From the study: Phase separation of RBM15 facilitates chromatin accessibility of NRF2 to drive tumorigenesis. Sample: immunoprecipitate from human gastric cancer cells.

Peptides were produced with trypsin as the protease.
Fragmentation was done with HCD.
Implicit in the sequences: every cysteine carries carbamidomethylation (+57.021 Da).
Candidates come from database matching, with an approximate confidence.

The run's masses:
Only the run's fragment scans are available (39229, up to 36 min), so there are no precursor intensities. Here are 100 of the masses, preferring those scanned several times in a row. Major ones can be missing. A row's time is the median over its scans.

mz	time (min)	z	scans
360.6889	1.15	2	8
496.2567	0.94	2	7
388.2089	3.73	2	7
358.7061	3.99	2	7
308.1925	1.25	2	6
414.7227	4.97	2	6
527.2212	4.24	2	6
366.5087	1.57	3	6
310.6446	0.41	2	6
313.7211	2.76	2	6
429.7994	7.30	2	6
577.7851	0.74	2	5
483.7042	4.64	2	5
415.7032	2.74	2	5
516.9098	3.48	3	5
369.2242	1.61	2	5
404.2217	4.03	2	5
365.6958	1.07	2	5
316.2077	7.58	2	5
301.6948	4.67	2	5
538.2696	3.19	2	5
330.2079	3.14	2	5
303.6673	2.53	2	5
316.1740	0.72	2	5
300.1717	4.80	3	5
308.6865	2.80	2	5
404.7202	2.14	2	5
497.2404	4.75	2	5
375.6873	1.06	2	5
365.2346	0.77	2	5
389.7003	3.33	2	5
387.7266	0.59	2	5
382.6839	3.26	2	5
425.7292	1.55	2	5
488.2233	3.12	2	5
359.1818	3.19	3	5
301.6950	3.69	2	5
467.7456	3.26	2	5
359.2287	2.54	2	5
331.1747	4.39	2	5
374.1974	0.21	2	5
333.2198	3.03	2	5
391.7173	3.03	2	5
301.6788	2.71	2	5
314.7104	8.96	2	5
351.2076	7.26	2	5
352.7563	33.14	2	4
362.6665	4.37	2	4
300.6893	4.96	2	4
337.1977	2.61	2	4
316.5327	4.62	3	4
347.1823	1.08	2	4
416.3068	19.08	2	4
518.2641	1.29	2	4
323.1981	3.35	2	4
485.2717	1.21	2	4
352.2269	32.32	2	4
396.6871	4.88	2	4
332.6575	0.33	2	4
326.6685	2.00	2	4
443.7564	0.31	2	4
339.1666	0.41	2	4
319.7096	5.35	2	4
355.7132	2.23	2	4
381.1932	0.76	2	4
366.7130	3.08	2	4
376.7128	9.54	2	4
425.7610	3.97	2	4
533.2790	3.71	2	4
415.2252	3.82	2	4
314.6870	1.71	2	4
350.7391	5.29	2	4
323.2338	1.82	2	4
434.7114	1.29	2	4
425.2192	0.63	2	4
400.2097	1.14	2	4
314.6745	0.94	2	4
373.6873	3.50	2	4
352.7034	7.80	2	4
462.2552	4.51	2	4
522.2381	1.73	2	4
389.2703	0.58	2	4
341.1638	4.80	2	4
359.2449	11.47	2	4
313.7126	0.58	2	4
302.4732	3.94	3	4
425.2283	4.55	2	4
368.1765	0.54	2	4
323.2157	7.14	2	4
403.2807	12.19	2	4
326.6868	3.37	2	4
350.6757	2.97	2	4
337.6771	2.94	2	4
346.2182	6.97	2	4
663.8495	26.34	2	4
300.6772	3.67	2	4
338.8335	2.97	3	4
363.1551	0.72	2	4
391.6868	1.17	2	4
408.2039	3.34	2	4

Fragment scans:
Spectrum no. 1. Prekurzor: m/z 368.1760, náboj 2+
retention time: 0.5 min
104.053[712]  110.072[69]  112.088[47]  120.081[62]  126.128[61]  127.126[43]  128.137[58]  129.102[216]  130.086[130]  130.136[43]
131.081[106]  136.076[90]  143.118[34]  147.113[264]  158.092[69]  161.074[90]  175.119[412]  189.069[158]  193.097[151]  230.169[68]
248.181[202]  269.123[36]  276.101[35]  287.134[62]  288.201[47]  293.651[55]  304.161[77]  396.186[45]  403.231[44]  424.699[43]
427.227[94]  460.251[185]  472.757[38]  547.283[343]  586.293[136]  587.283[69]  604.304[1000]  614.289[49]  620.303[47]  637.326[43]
Interpretation: MGSGVER
Posterior probability: 0.99
Next best: none close
Protein: Heterogeneous nuclear ribonucleoprotein M (HNRNPM, P52272)
Labelled peaks:
immonium M: 104.053
immonium R-NH3: 112.088
y1-NH3: 158.092
a2: 161.074
y1: 175.119
b2: 189.069
b3: 276.101
y2-NH3: 287.134
y6-H2O(2+): 293.651
y2: 304.161
y3: 403.231
y4: 460.251
y5: 547.283
y6-H2O: 586.293
y6-NH3: 587.283
y6: 604.304

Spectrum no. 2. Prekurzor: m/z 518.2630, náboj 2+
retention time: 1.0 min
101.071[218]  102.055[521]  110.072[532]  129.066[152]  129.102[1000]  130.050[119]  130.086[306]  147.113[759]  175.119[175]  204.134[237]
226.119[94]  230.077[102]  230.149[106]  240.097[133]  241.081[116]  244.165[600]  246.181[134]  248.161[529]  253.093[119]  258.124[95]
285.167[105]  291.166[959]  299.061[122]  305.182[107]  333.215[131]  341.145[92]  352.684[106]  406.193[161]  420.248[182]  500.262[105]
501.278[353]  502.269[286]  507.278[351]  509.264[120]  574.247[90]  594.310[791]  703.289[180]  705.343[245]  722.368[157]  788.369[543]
Interpretation: AGRPQYDTK
Posterior probability: 0.99
Next best: none close
Protein: U5 small nuclear ribonucleoprotein 200 kDa helicase (SNRNP200, O75643)
Labelled peaks:
a2: 101.071
b2: 129.066
y1-H2O: 129.102
y1-NH3: 130.086
y1: 147.113
y2-H2O: 230.149
y2: 248.161
b3: 285.167
parent-H2O(2+): 509.264
b7: 788.369
Probable second peptide in the scan: NDKSEEEQSSSSVK/3 at m/z 518.57, with b2 230.077, y2 246.181, y3 333.215, y4 420.248, y5 507.278, b5 574.247, y6 594.310, b6 703.289, y7 722.368

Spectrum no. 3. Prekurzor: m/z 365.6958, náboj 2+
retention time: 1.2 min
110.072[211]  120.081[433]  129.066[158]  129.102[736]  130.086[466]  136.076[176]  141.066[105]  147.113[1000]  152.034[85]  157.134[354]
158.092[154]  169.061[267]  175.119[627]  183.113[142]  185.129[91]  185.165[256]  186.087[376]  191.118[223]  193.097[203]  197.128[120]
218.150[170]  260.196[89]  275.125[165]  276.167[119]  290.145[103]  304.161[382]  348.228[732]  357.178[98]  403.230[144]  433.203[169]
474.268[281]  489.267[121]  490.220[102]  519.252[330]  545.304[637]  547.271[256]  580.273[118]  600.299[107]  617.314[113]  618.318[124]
Interpretation: GQAALDR
Posterior probability: 0.99
Next best: none close
Protein: Large ribosomal subunit protein uL13 (RPL13A, P40429)
Labelled peaks:
a2: 158.092
b2-NH3: 169.061
y1: 175.119
b2: 186.087
y2: 290.145
y3: 403.230
y4: 474.268
y5: 545.304

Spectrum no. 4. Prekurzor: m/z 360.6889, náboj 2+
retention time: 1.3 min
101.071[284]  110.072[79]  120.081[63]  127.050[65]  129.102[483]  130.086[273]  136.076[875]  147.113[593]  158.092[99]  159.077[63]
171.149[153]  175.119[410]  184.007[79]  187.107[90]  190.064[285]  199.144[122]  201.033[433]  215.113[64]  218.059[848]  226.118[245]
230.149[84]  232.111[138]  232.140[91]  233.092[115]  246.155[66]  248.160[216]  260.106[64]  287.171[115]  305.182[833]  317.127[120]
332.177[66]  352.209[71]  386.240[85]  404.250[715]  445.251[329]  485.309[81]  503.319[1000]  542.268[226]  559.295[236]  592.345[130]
Interpretation: GCVVGTK
Posterior probability: 0.99
Next best: none close
Protein: Large ribosomal subunit protein uL3 (RPL3, P39023)
Labelled peaks:
y1-H2O: 129.102
y1-NH3: 130.086
y1: 147.113
internal GT: 159.077
internal VV-CO: 171.149
a2: 190.064
internal VV: 199.144
b2: 218.059
y2-H2O: 230.149
internal CV-CO: 232.111
y2: 248.160
internal CV: 260.106
y3-H2O: 287.171
y3: 305.182
b3: 317.127
y6(2+): 332.177
y4-H2O: 386.240
y4: 404.250
y5-H2O: 485.309
y5: 503.319

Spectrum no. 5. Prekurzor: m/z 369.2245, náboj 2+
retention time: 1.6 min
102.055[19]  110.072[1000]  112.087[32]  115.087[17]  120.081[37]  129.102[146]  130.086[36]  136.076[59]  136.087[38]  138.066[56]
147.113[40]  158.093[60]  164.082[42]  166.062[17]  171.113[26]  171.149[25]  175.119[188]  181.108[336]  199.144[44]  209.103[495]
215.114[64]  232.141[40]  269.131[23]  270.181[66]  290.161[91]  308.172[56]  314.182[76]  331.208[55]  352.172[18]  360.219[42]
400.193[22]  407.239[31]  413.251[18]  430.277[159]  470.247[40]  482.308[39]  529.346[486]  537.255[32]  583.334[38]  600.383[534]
Interpretation: HAVVVGR
Posterior probability: 0.99
Next best: none close
Protein: C-1-tetrahydrofolate synthase, cytoplasmic (MTHFD1, P11586)
Labelled peaks:
immonium H: 110.072
immonium R-NH3: 112.087
y1-NH3: 158.093
internal AV: 171.113
internal VV-CO: 171.149
y1: 175.119
a2: 181.108
internal VV: 199.144
b2: 209.103
y2-NH3: 215.114
y2: 232.141
internal AVV: 270.181
b3-H2O: 290.161
b3: 308.172
y3-NH3: 314.182
y3: 331.208
parent-H2O(2+): 360.219
b4: 407.239
y4-NH3: 413.251
y4: 430.277
y5: 529.346
y6: 600.383

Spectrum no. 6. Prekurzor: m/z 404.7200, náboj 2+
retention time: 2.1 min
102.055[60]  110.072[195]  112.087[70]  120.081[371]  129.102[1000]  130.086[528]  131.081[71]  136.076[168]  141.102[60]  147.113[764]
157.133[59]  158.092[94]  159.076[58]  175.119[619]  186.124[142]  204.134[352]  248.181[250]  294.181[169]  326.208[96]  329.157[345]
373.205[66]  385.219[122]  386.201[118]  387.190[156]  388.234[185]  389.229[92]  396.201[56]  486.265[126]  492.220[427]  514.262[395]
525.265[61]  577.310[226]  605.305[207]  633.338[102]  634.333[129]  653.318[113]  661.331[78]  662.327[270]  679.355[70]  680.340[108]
Interpretation: RGDYLGK
Posterior probability: 0.98
Next best: none close
Protein: CTP synthase 2 (CTPS2, Q9NRF8)
Labelled peaks:
immonium R-NH3: 112.087
y1-H2O: 129.102
y1-NH3: 130.086
immonium Y: 136.076
y1: 147.113
y2-H2O: 186.124
y2: 204.134
b3: 329.157
b4: 492.220
a5: 577.310
b5: 605.305
a6: 634.333
b6: 662.327

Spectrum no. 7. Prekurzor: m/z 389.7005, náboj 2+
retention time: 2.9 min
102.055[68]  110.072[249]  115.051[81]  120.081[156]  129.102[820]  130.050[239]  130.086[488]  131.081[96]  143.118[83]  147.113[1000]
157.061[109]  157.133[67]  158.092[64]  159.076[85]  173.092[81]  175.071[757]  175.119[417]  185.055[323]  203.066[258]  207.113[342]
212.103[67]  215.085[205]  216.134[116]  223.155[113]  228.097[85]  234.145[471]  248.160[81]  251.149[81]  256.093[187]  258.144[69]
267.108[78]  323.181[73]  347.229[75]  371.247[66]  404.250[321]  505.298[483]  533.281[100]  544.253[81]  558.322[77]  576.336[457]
Interpretation: DSATGLSK
Posterior probability: 0.99
Next best: none close
Protein: Splicing factor U2AF 65 kDa subunit (U2AF2, P26368)
Labelled peaks:
y1-H2O: 129.102
y1-NH3: 130.086
internal SA-CO: 131.081
y1: 147.113
internal SA: 159.076
internal AT: 173.092
a2: 175.071
b2-H2O: 185.055
b2: 203.066
y2-H2O: 216.134
y2: 234.145
b3-H2O: 256.093
internal GLS: 258.144
y7-H2O(2+): 323.181
y3: 347.229
y4: 404.250
y5: 505.298
y6-H2O: 558.322
y6: 576.336

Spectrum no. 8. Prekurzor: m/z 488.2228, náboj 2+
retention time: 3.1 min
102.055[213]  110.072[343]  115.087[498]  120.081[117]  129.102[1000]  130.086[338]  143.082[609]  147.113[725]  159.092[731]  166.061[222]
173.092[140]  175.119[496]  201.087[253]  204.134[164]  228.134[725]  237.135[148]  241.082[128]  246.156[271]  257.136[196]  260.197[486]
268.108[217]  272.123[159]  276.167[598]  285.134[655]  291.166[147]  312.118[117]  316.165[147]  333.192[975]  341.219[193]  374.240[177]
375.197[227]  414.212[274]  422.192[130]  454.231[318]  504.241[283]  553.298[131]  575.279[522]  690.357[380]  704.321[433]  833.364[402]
Interpretation: AAEEAEEAR
Posterior probability: 0.99
Next best: none close
Protein: Plectin (PLEC, Q15149)
Labelled peaks:
immonium E: 102.055
a2: 115.087
b2: 143.082
y1: 175.119
y2: 246.156
b3: 272.123
y3: 375.197
y4: 504.241
y5: 575.279
y6: 704.321
y7: 833.364

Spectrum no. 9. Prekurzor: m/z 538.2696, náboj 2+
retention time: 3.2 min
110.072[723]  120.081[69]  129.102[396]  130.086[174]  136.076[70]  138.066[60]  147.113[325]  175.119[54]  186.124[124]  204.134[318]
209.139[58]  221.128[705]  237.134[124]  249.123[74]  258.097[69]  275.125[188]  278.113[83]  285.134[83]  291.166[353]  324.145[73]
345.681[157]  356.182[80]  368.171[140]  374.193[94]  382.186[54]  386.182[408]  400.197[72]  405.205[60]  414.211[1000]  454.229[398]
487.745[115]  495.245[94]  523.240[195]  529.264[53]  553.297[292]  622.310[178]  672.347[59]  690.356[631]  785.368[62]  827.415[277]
Interpretation: TFHHVYSGK
Posterior probability: 0.99
Next best: none close
Protein: Nucleolar RNA helicase 2 (DDX21, Q9NR30)
Labelled peaks:
immonium H: 110.072
immonium F: 120.081
y1-H2O: 129.102
y1-NH3: 130.086
immonium Y: 136.076
y1: 147.113
y2-H2O: 186.124
y2: 204.134
internal HV-CO: 209.139
a2: 221.128
internal HV: 237.134
b2: 249.123
internal HH: 275.125
internal FH: 285.134
y3: 291.166
y6(2+): 345.681
b3-H2O: 368.171
internal HHV: 374.193
b3: 386.182
internal HVY: 400.197
y7-H2O(2+): 405.205
y7(2+): 414.211
y4: 454.229
y8(2+): 487.745
a4: 495.245
b4: 523.240
parent-H2O(2+): 529.264
y5: 553.297
b5: 622.310
y6-H2O: 672.347
y6: 690.356
b6: 785.368
y7: 827.415

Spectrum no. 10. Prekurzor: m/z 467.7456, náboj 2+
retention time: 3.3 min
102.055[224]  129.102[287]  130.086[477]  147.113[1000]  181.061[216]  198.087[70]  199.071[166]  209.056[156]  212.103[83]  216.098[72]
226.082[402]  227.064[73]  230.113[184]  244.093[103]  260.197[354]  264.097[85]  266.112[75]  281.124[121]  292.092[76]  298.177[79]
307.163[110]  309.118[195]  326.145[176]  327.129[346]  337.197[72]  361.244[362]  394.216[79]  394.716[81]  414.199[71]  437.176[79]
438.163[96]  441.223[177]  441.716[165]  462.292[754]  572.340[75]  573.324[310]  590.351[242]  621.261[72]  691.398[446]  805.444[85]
Interpretation: ENTQTTIK
Posterior probability: 0.99
Next best: none close
Protein: Heterogeneous nuclear ribonucleoprotein K (HNRNPK, P61978)
Labelled peaks:
a1: 102.055
y1-H2O: 129.102
y1-NH3: 130.086
y1: 147.113
internal TQ-H2O: 212.103
a2: 216.098
b2-H2O: 226.082
b2-NH3: 227.064
internal TQ: 230.113
b2: 244.093
y2: 260.197
b3-H2O: 327.129
y6-H2O(2+): 337.197
y3: 361.244
y7-H2O(2+): 394.216
y7-H2O(2+)+i: 394.716
y4: 462.292
y5-H2O: 572.340
y5-NH3: 573.324
y5: 590.351
y6: 691.398
y7: 805.444

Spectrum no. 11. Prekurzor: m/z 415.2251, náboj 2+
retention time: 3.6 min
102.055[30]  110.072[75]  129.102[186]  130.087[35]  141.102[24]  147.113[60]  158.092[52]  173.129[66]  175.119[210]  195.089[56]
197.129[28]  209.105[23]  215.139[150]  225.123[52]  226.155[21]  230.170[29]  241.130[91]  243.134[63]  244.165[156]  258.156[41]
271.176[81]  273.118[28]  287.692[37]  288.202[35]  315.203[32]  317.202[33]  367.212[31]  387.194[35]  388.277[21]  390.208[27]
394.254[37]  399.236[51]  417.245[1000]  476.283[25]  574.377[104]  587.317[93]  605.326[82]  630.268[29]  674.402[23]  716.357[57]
Interpretation: LENSAAPK
Posterior probability: 0.99
Next best: none close
Protein: Splicing factor 3B subunit 2 (SF3B2, Q13435)
Labelled peaks:
immonium E: 102.055
y1-H2O: 129.102
y1-NH3: 130.087
y1: 147.113
a2: 215.139
b2-H2O: 225.123
y2-H2O: 226.155
b2: 243.134
y2: 244.165
internal NSA: 273.118
y3: 315.203
y6: 587.317
y7: 716.357

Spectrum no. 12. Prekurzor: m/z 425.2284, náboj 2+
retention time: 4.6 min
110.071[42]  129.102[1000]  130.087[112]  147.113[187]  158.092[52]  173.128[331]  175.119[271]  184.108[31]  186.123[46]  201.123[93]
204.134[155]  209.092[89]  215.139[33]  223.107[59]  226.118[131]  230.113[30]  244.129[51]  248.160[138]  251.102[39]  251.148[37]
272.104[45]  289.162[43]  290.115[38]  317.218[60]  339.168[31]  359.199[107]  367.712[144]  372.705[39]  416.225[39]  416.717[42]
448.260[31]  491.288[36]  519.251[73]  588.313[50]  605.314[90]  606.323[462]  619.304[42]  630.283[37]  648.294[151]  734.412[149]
Interpretation: DKGTMLGK
Posterior probability: 0.98
Next best: none close
Protein: Carbamoyl-phosphate synthase [ammonia], mitochondrial (CPS1, P31327)
Labelled peaks:
y1-H2O: 129.102
y1-NH3: 130.087
y1: 147.113
y2-H2O: 186.123
y2: 204.134
b2-H2O: 226.118
b2: 244.129
internal GTM-H2O: 272.104
internal GTM: 290.115
y3: 317.218
y7-NH3(2+): 359.199
y7(2+): 367.712
parent-H2O(2+): 416.225
parent-NH3(2+): 416.717
y4: 448.260
y6-H2O: 588.313
y6: 606.323
y7: 734.412

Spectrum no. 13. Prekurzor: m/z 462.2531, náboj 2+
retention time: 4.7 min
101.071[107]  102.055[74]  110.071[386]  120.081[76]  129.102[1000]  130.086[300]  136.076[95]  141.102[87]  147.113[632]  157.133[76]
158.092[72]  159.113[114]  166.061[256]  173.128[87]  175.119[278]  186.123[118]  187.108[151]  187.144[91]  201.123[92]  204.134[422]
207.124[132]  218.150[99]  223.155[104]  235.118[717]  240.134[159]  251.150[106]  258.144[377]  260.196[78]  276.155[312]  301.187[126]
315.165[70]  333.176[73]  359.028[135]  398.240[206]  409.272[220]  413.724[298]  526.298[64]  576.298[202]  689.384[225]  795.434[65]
Interpretation: PHITAAEGK
Posterior probability: 0.90
Next best: none close
Protein: MICOS complex subunit MIC60 (IMMT, Q16891)
Labelled peaks:
immonium E: 102.055
immonium H: 110.071
y1-H2O: 129.102
y1-NH3: 130.086
y1: 147.113
y2-H2O: 186.123
y2-NH3: 187.108
y2: 204.134
a2: 207.124
internal HI-CO: 223.155
b2: 235.118
internal HI: 251.150
y3-H2O: 315.165
y3: 333.176
y8(2+): 413.724
y6: 576.298
y7: 689.384

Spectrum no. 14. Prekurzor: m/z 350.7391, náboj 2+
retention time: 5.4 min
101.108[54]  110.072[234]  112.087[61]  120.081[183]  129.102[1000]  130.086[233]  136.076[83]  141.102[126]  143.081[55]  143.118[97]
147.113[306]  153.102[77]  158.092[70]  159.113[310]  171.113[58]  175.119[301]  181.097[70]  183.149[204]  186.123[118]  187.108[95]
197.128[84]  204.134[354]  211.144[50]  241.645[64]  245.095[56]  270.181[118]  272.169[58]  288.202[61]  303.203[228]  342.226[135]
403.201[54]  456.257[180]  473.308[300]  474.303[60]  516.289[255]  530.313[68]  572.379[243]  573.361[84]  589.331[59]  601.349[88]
Interpretation: KVGIVGK
Posterior probability: 0.99
Next best: none close
Protein: Large ribosomal subunit protein eL43 (RPL37A, P61513)
Labelled peaks:
a1: 101.108
y1-H2O: 129.102
y1-NH3: 130.086
y1: 147.113
y2-H2O: 186.123
y2-NH3: 187.108
y2: 204.134
b2-NH3: 211.144
internal VGI: 270.181
y3: 303.203
parent-NH3(2+): 342.226
y5: 473.308
y6: 572.379

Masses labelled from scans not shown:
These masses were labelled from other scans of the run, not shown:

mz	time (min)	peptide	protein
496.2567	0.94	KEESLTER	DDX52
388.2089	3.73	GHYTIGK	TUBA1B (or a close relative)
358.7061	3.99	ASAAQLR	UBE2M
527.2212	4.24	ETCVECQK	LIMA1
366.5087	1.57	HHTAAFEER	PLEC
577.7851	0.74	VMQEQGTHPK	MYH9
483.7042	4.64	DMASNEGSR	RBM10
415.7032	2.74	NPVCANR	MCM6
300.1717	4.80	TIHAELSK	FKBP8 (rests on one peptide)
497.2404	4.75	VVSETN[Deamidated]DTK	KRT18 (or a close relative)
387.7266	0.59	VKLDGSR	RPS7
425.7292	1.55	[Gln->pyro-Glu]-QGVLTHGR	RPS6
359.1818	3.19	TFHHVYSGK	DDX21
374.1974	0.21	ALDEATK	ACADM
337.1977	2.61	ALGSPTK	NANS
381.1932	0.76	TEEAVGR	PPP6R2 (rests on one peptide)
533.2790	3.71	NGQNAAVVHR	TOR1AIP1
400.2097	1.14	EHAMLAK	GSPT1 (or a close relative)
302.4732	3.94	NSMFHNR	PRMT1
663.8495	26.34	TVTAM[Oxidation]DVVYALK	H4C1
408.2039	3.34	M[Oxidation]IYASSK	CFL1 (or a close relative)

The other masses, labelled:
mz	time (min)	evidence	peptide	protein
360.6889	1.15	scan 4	GCVVGTK	RPL3
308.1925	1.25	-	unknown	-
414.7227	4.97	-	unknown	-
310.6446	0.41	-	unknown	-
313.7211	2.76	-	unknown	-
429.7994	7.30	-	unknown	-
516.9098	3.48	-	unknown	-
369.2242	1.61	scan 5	HAVVVGR	MTHFD1
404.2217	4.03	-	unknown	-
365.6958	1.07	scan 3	GQAALDR	RPL13A
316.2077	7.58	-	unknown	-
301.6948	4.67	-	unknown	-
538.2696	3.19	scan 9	TFHHVYSGK	DDX21
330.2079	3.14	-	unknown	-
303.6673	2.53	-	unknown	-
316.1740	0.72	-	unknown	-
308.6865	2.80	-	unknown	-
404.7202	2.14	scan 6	RGDYLGK	CTPS2
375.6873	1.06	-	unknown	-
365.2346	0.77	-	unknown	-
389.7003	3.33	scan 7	DSATGLSK	U2AF2
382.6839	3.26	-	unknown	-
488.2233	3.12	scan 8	AAEEAEEAR	PLEC
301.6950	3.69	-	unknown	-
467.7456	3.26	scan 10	ENTQTTIK	HNRNPK
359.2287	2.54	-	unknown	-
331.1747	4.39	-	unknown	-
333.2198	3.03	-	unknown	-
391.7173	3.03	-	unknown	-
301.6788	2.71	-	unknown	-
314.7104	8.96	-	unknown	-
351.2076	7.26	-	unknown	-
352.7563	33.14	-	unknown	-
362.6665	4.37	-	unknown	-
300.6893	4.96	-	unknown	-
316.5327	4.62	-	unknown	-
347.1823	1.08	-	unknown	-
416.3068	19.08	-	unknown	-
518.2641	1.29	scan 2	AGRPQYDTK	SNRNP200
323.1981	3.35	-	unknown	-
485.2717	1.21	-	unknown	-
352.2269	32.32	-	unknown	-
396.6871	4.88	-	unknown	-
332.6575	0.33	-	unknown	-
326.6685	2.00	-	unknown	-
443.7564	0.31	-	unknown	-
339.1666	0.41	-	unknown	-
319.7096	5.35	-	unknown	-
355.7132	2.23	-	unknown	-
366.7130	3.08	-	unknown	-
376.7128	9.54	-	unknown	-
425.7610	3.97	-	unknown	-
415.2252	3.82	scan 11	LENSAAPK	SF3B2
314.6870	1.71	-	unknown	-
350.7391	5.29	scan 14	KVGIVGK	RPL37A
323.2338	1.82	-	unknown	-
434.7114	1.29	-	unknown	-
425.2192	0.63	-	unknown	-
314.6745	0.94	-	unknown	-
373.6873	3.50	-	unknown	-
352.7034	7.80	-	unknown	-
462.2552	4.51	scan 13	PHITAAEGK	IMMT
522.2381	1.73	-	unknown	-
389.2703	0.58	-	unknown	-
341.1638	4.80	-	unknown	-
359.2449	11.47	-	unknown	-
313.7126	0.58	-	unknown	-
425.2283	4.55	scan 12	DKGTMLGK	CPS1
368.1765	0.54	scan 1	MGSGVER	HNRNPM
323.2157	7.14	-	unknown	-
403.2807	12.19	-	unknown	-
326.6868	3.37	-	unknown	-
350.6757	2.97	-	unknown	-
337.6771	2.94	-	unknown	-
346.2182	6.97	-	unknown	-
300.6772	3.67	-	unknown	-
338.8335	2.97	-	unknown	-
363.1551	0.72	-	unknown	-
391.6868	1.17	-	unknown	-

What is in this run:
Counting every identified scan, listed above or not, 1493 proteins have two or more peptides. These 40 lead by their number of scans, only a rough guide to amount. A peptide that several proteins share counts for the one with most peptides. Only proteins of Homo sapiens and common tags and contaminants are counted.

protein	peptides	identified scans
Plectin (PLEC, Q15149)	164	231
Actin, cytoplasmic 2 (ACTG1, P63261)	41	171
Keratin, type II cytoskeletal 8 (KRT8, P05787)	49	134
Keratin, type I cytoskeletal 18 (KRT18, P05783)	43	120
Myosin-9 (MYH9, P35579)	74	106
Filamin-B (FLNB, O75369)	78	97
Histone H4 (H4C1, P62805)	13	94
Filamin-A (FLNA, P21333)	68	90
Epiplakin (EPPK1, P58107)	69	81
Elongation factor 1-alpha 1 (EEF1A1, P68104) (or a close relative)	31	74
U5 small nuclear ribonucleoprotein 200 kDa helicase (SNRNP200, O75643)	51	70
DNA-dependent protein kinase catalytic subunit (PRKDC, P78527)	62	69
Vimentin (VIM, P08670)	40	68
Heterogeneous nuclear ribonucleoprotein A1 (HNRNPA1, P09651)	34	68
Fatty acid synthase (FASN, P49327)	58	67
Clathrin heavy chain 1 (CLTC, Q00610)	54	65
Heterogeneous nuclear ribonucleoprotein M (HNRNPM, P52272)	38	65
Histone H2B type 1-K (H2BC12, O60814) (or a close relative)	16	65
Nucleolar RNA helicase 2 (DDX21, Q9NR30)	37	61
Pyruvate kinase PKM (PKM, P14618)	32	61
Spectrin beta chain, non-erythrocytic 1 (SPTBN1, Q01082)	49	60
Poly [ADP-ribose] polymerase 1 (PARP1, P09874)	42	60
Prelamin-A/C (LMNA, P02545)	37	59
Alpha-actinin-4 (ACTN4, O43707)	41	58
Histone H2A.J (H2AJ, Q9BTM1) (or a close relative)	12	58
Tubulin beta chain (TUBB, P07437)	26	56
Streptavidin (P22629, Streptomyces avidinii), a common contaminant	10	55
Keratin, type I cytoskeletal 17 (KRT17, Q04695), a common contaminant	35	54
Heterogeneous nuclear ribonucleoprotein U (HNRNPU, Q00839)	33	54
Tubulin alpha-1B chain (TUBA1B, P68363) (or a close relative)	26	54
Ras GTPase-activating-like protein IQGAP1 (IQGAP1, P46940)	46	53
Elongation factor 2 (EEF2, P13639)	35	50
Keratin, type II cytoskeletal 7 (KRT7, P08729)	31	50
Fructose-bisphosphate aldolase A (ALDOA, P04075)	27	50
Matrin-3 (MATR3, P43243)	29	48
Spectrin alpha chain, non-erythrocytic 1 (SPTAN1, Q13813)	44	47
Heterogeneous nuclear ribonucleoproteins A2/B1 (HNRNPA2B1, P22626)	21	47
Cytoplasmic dynein 1 heavy chain 1 (DYNC1H1, Q14204)	44	46
Carbamoyl-phosphate synthase [ammonia], mitochondrial (CPS1, P31327)	36	45
Nuclear mitotic apparatus protein 1 (NUMA1, Q14980)	38	44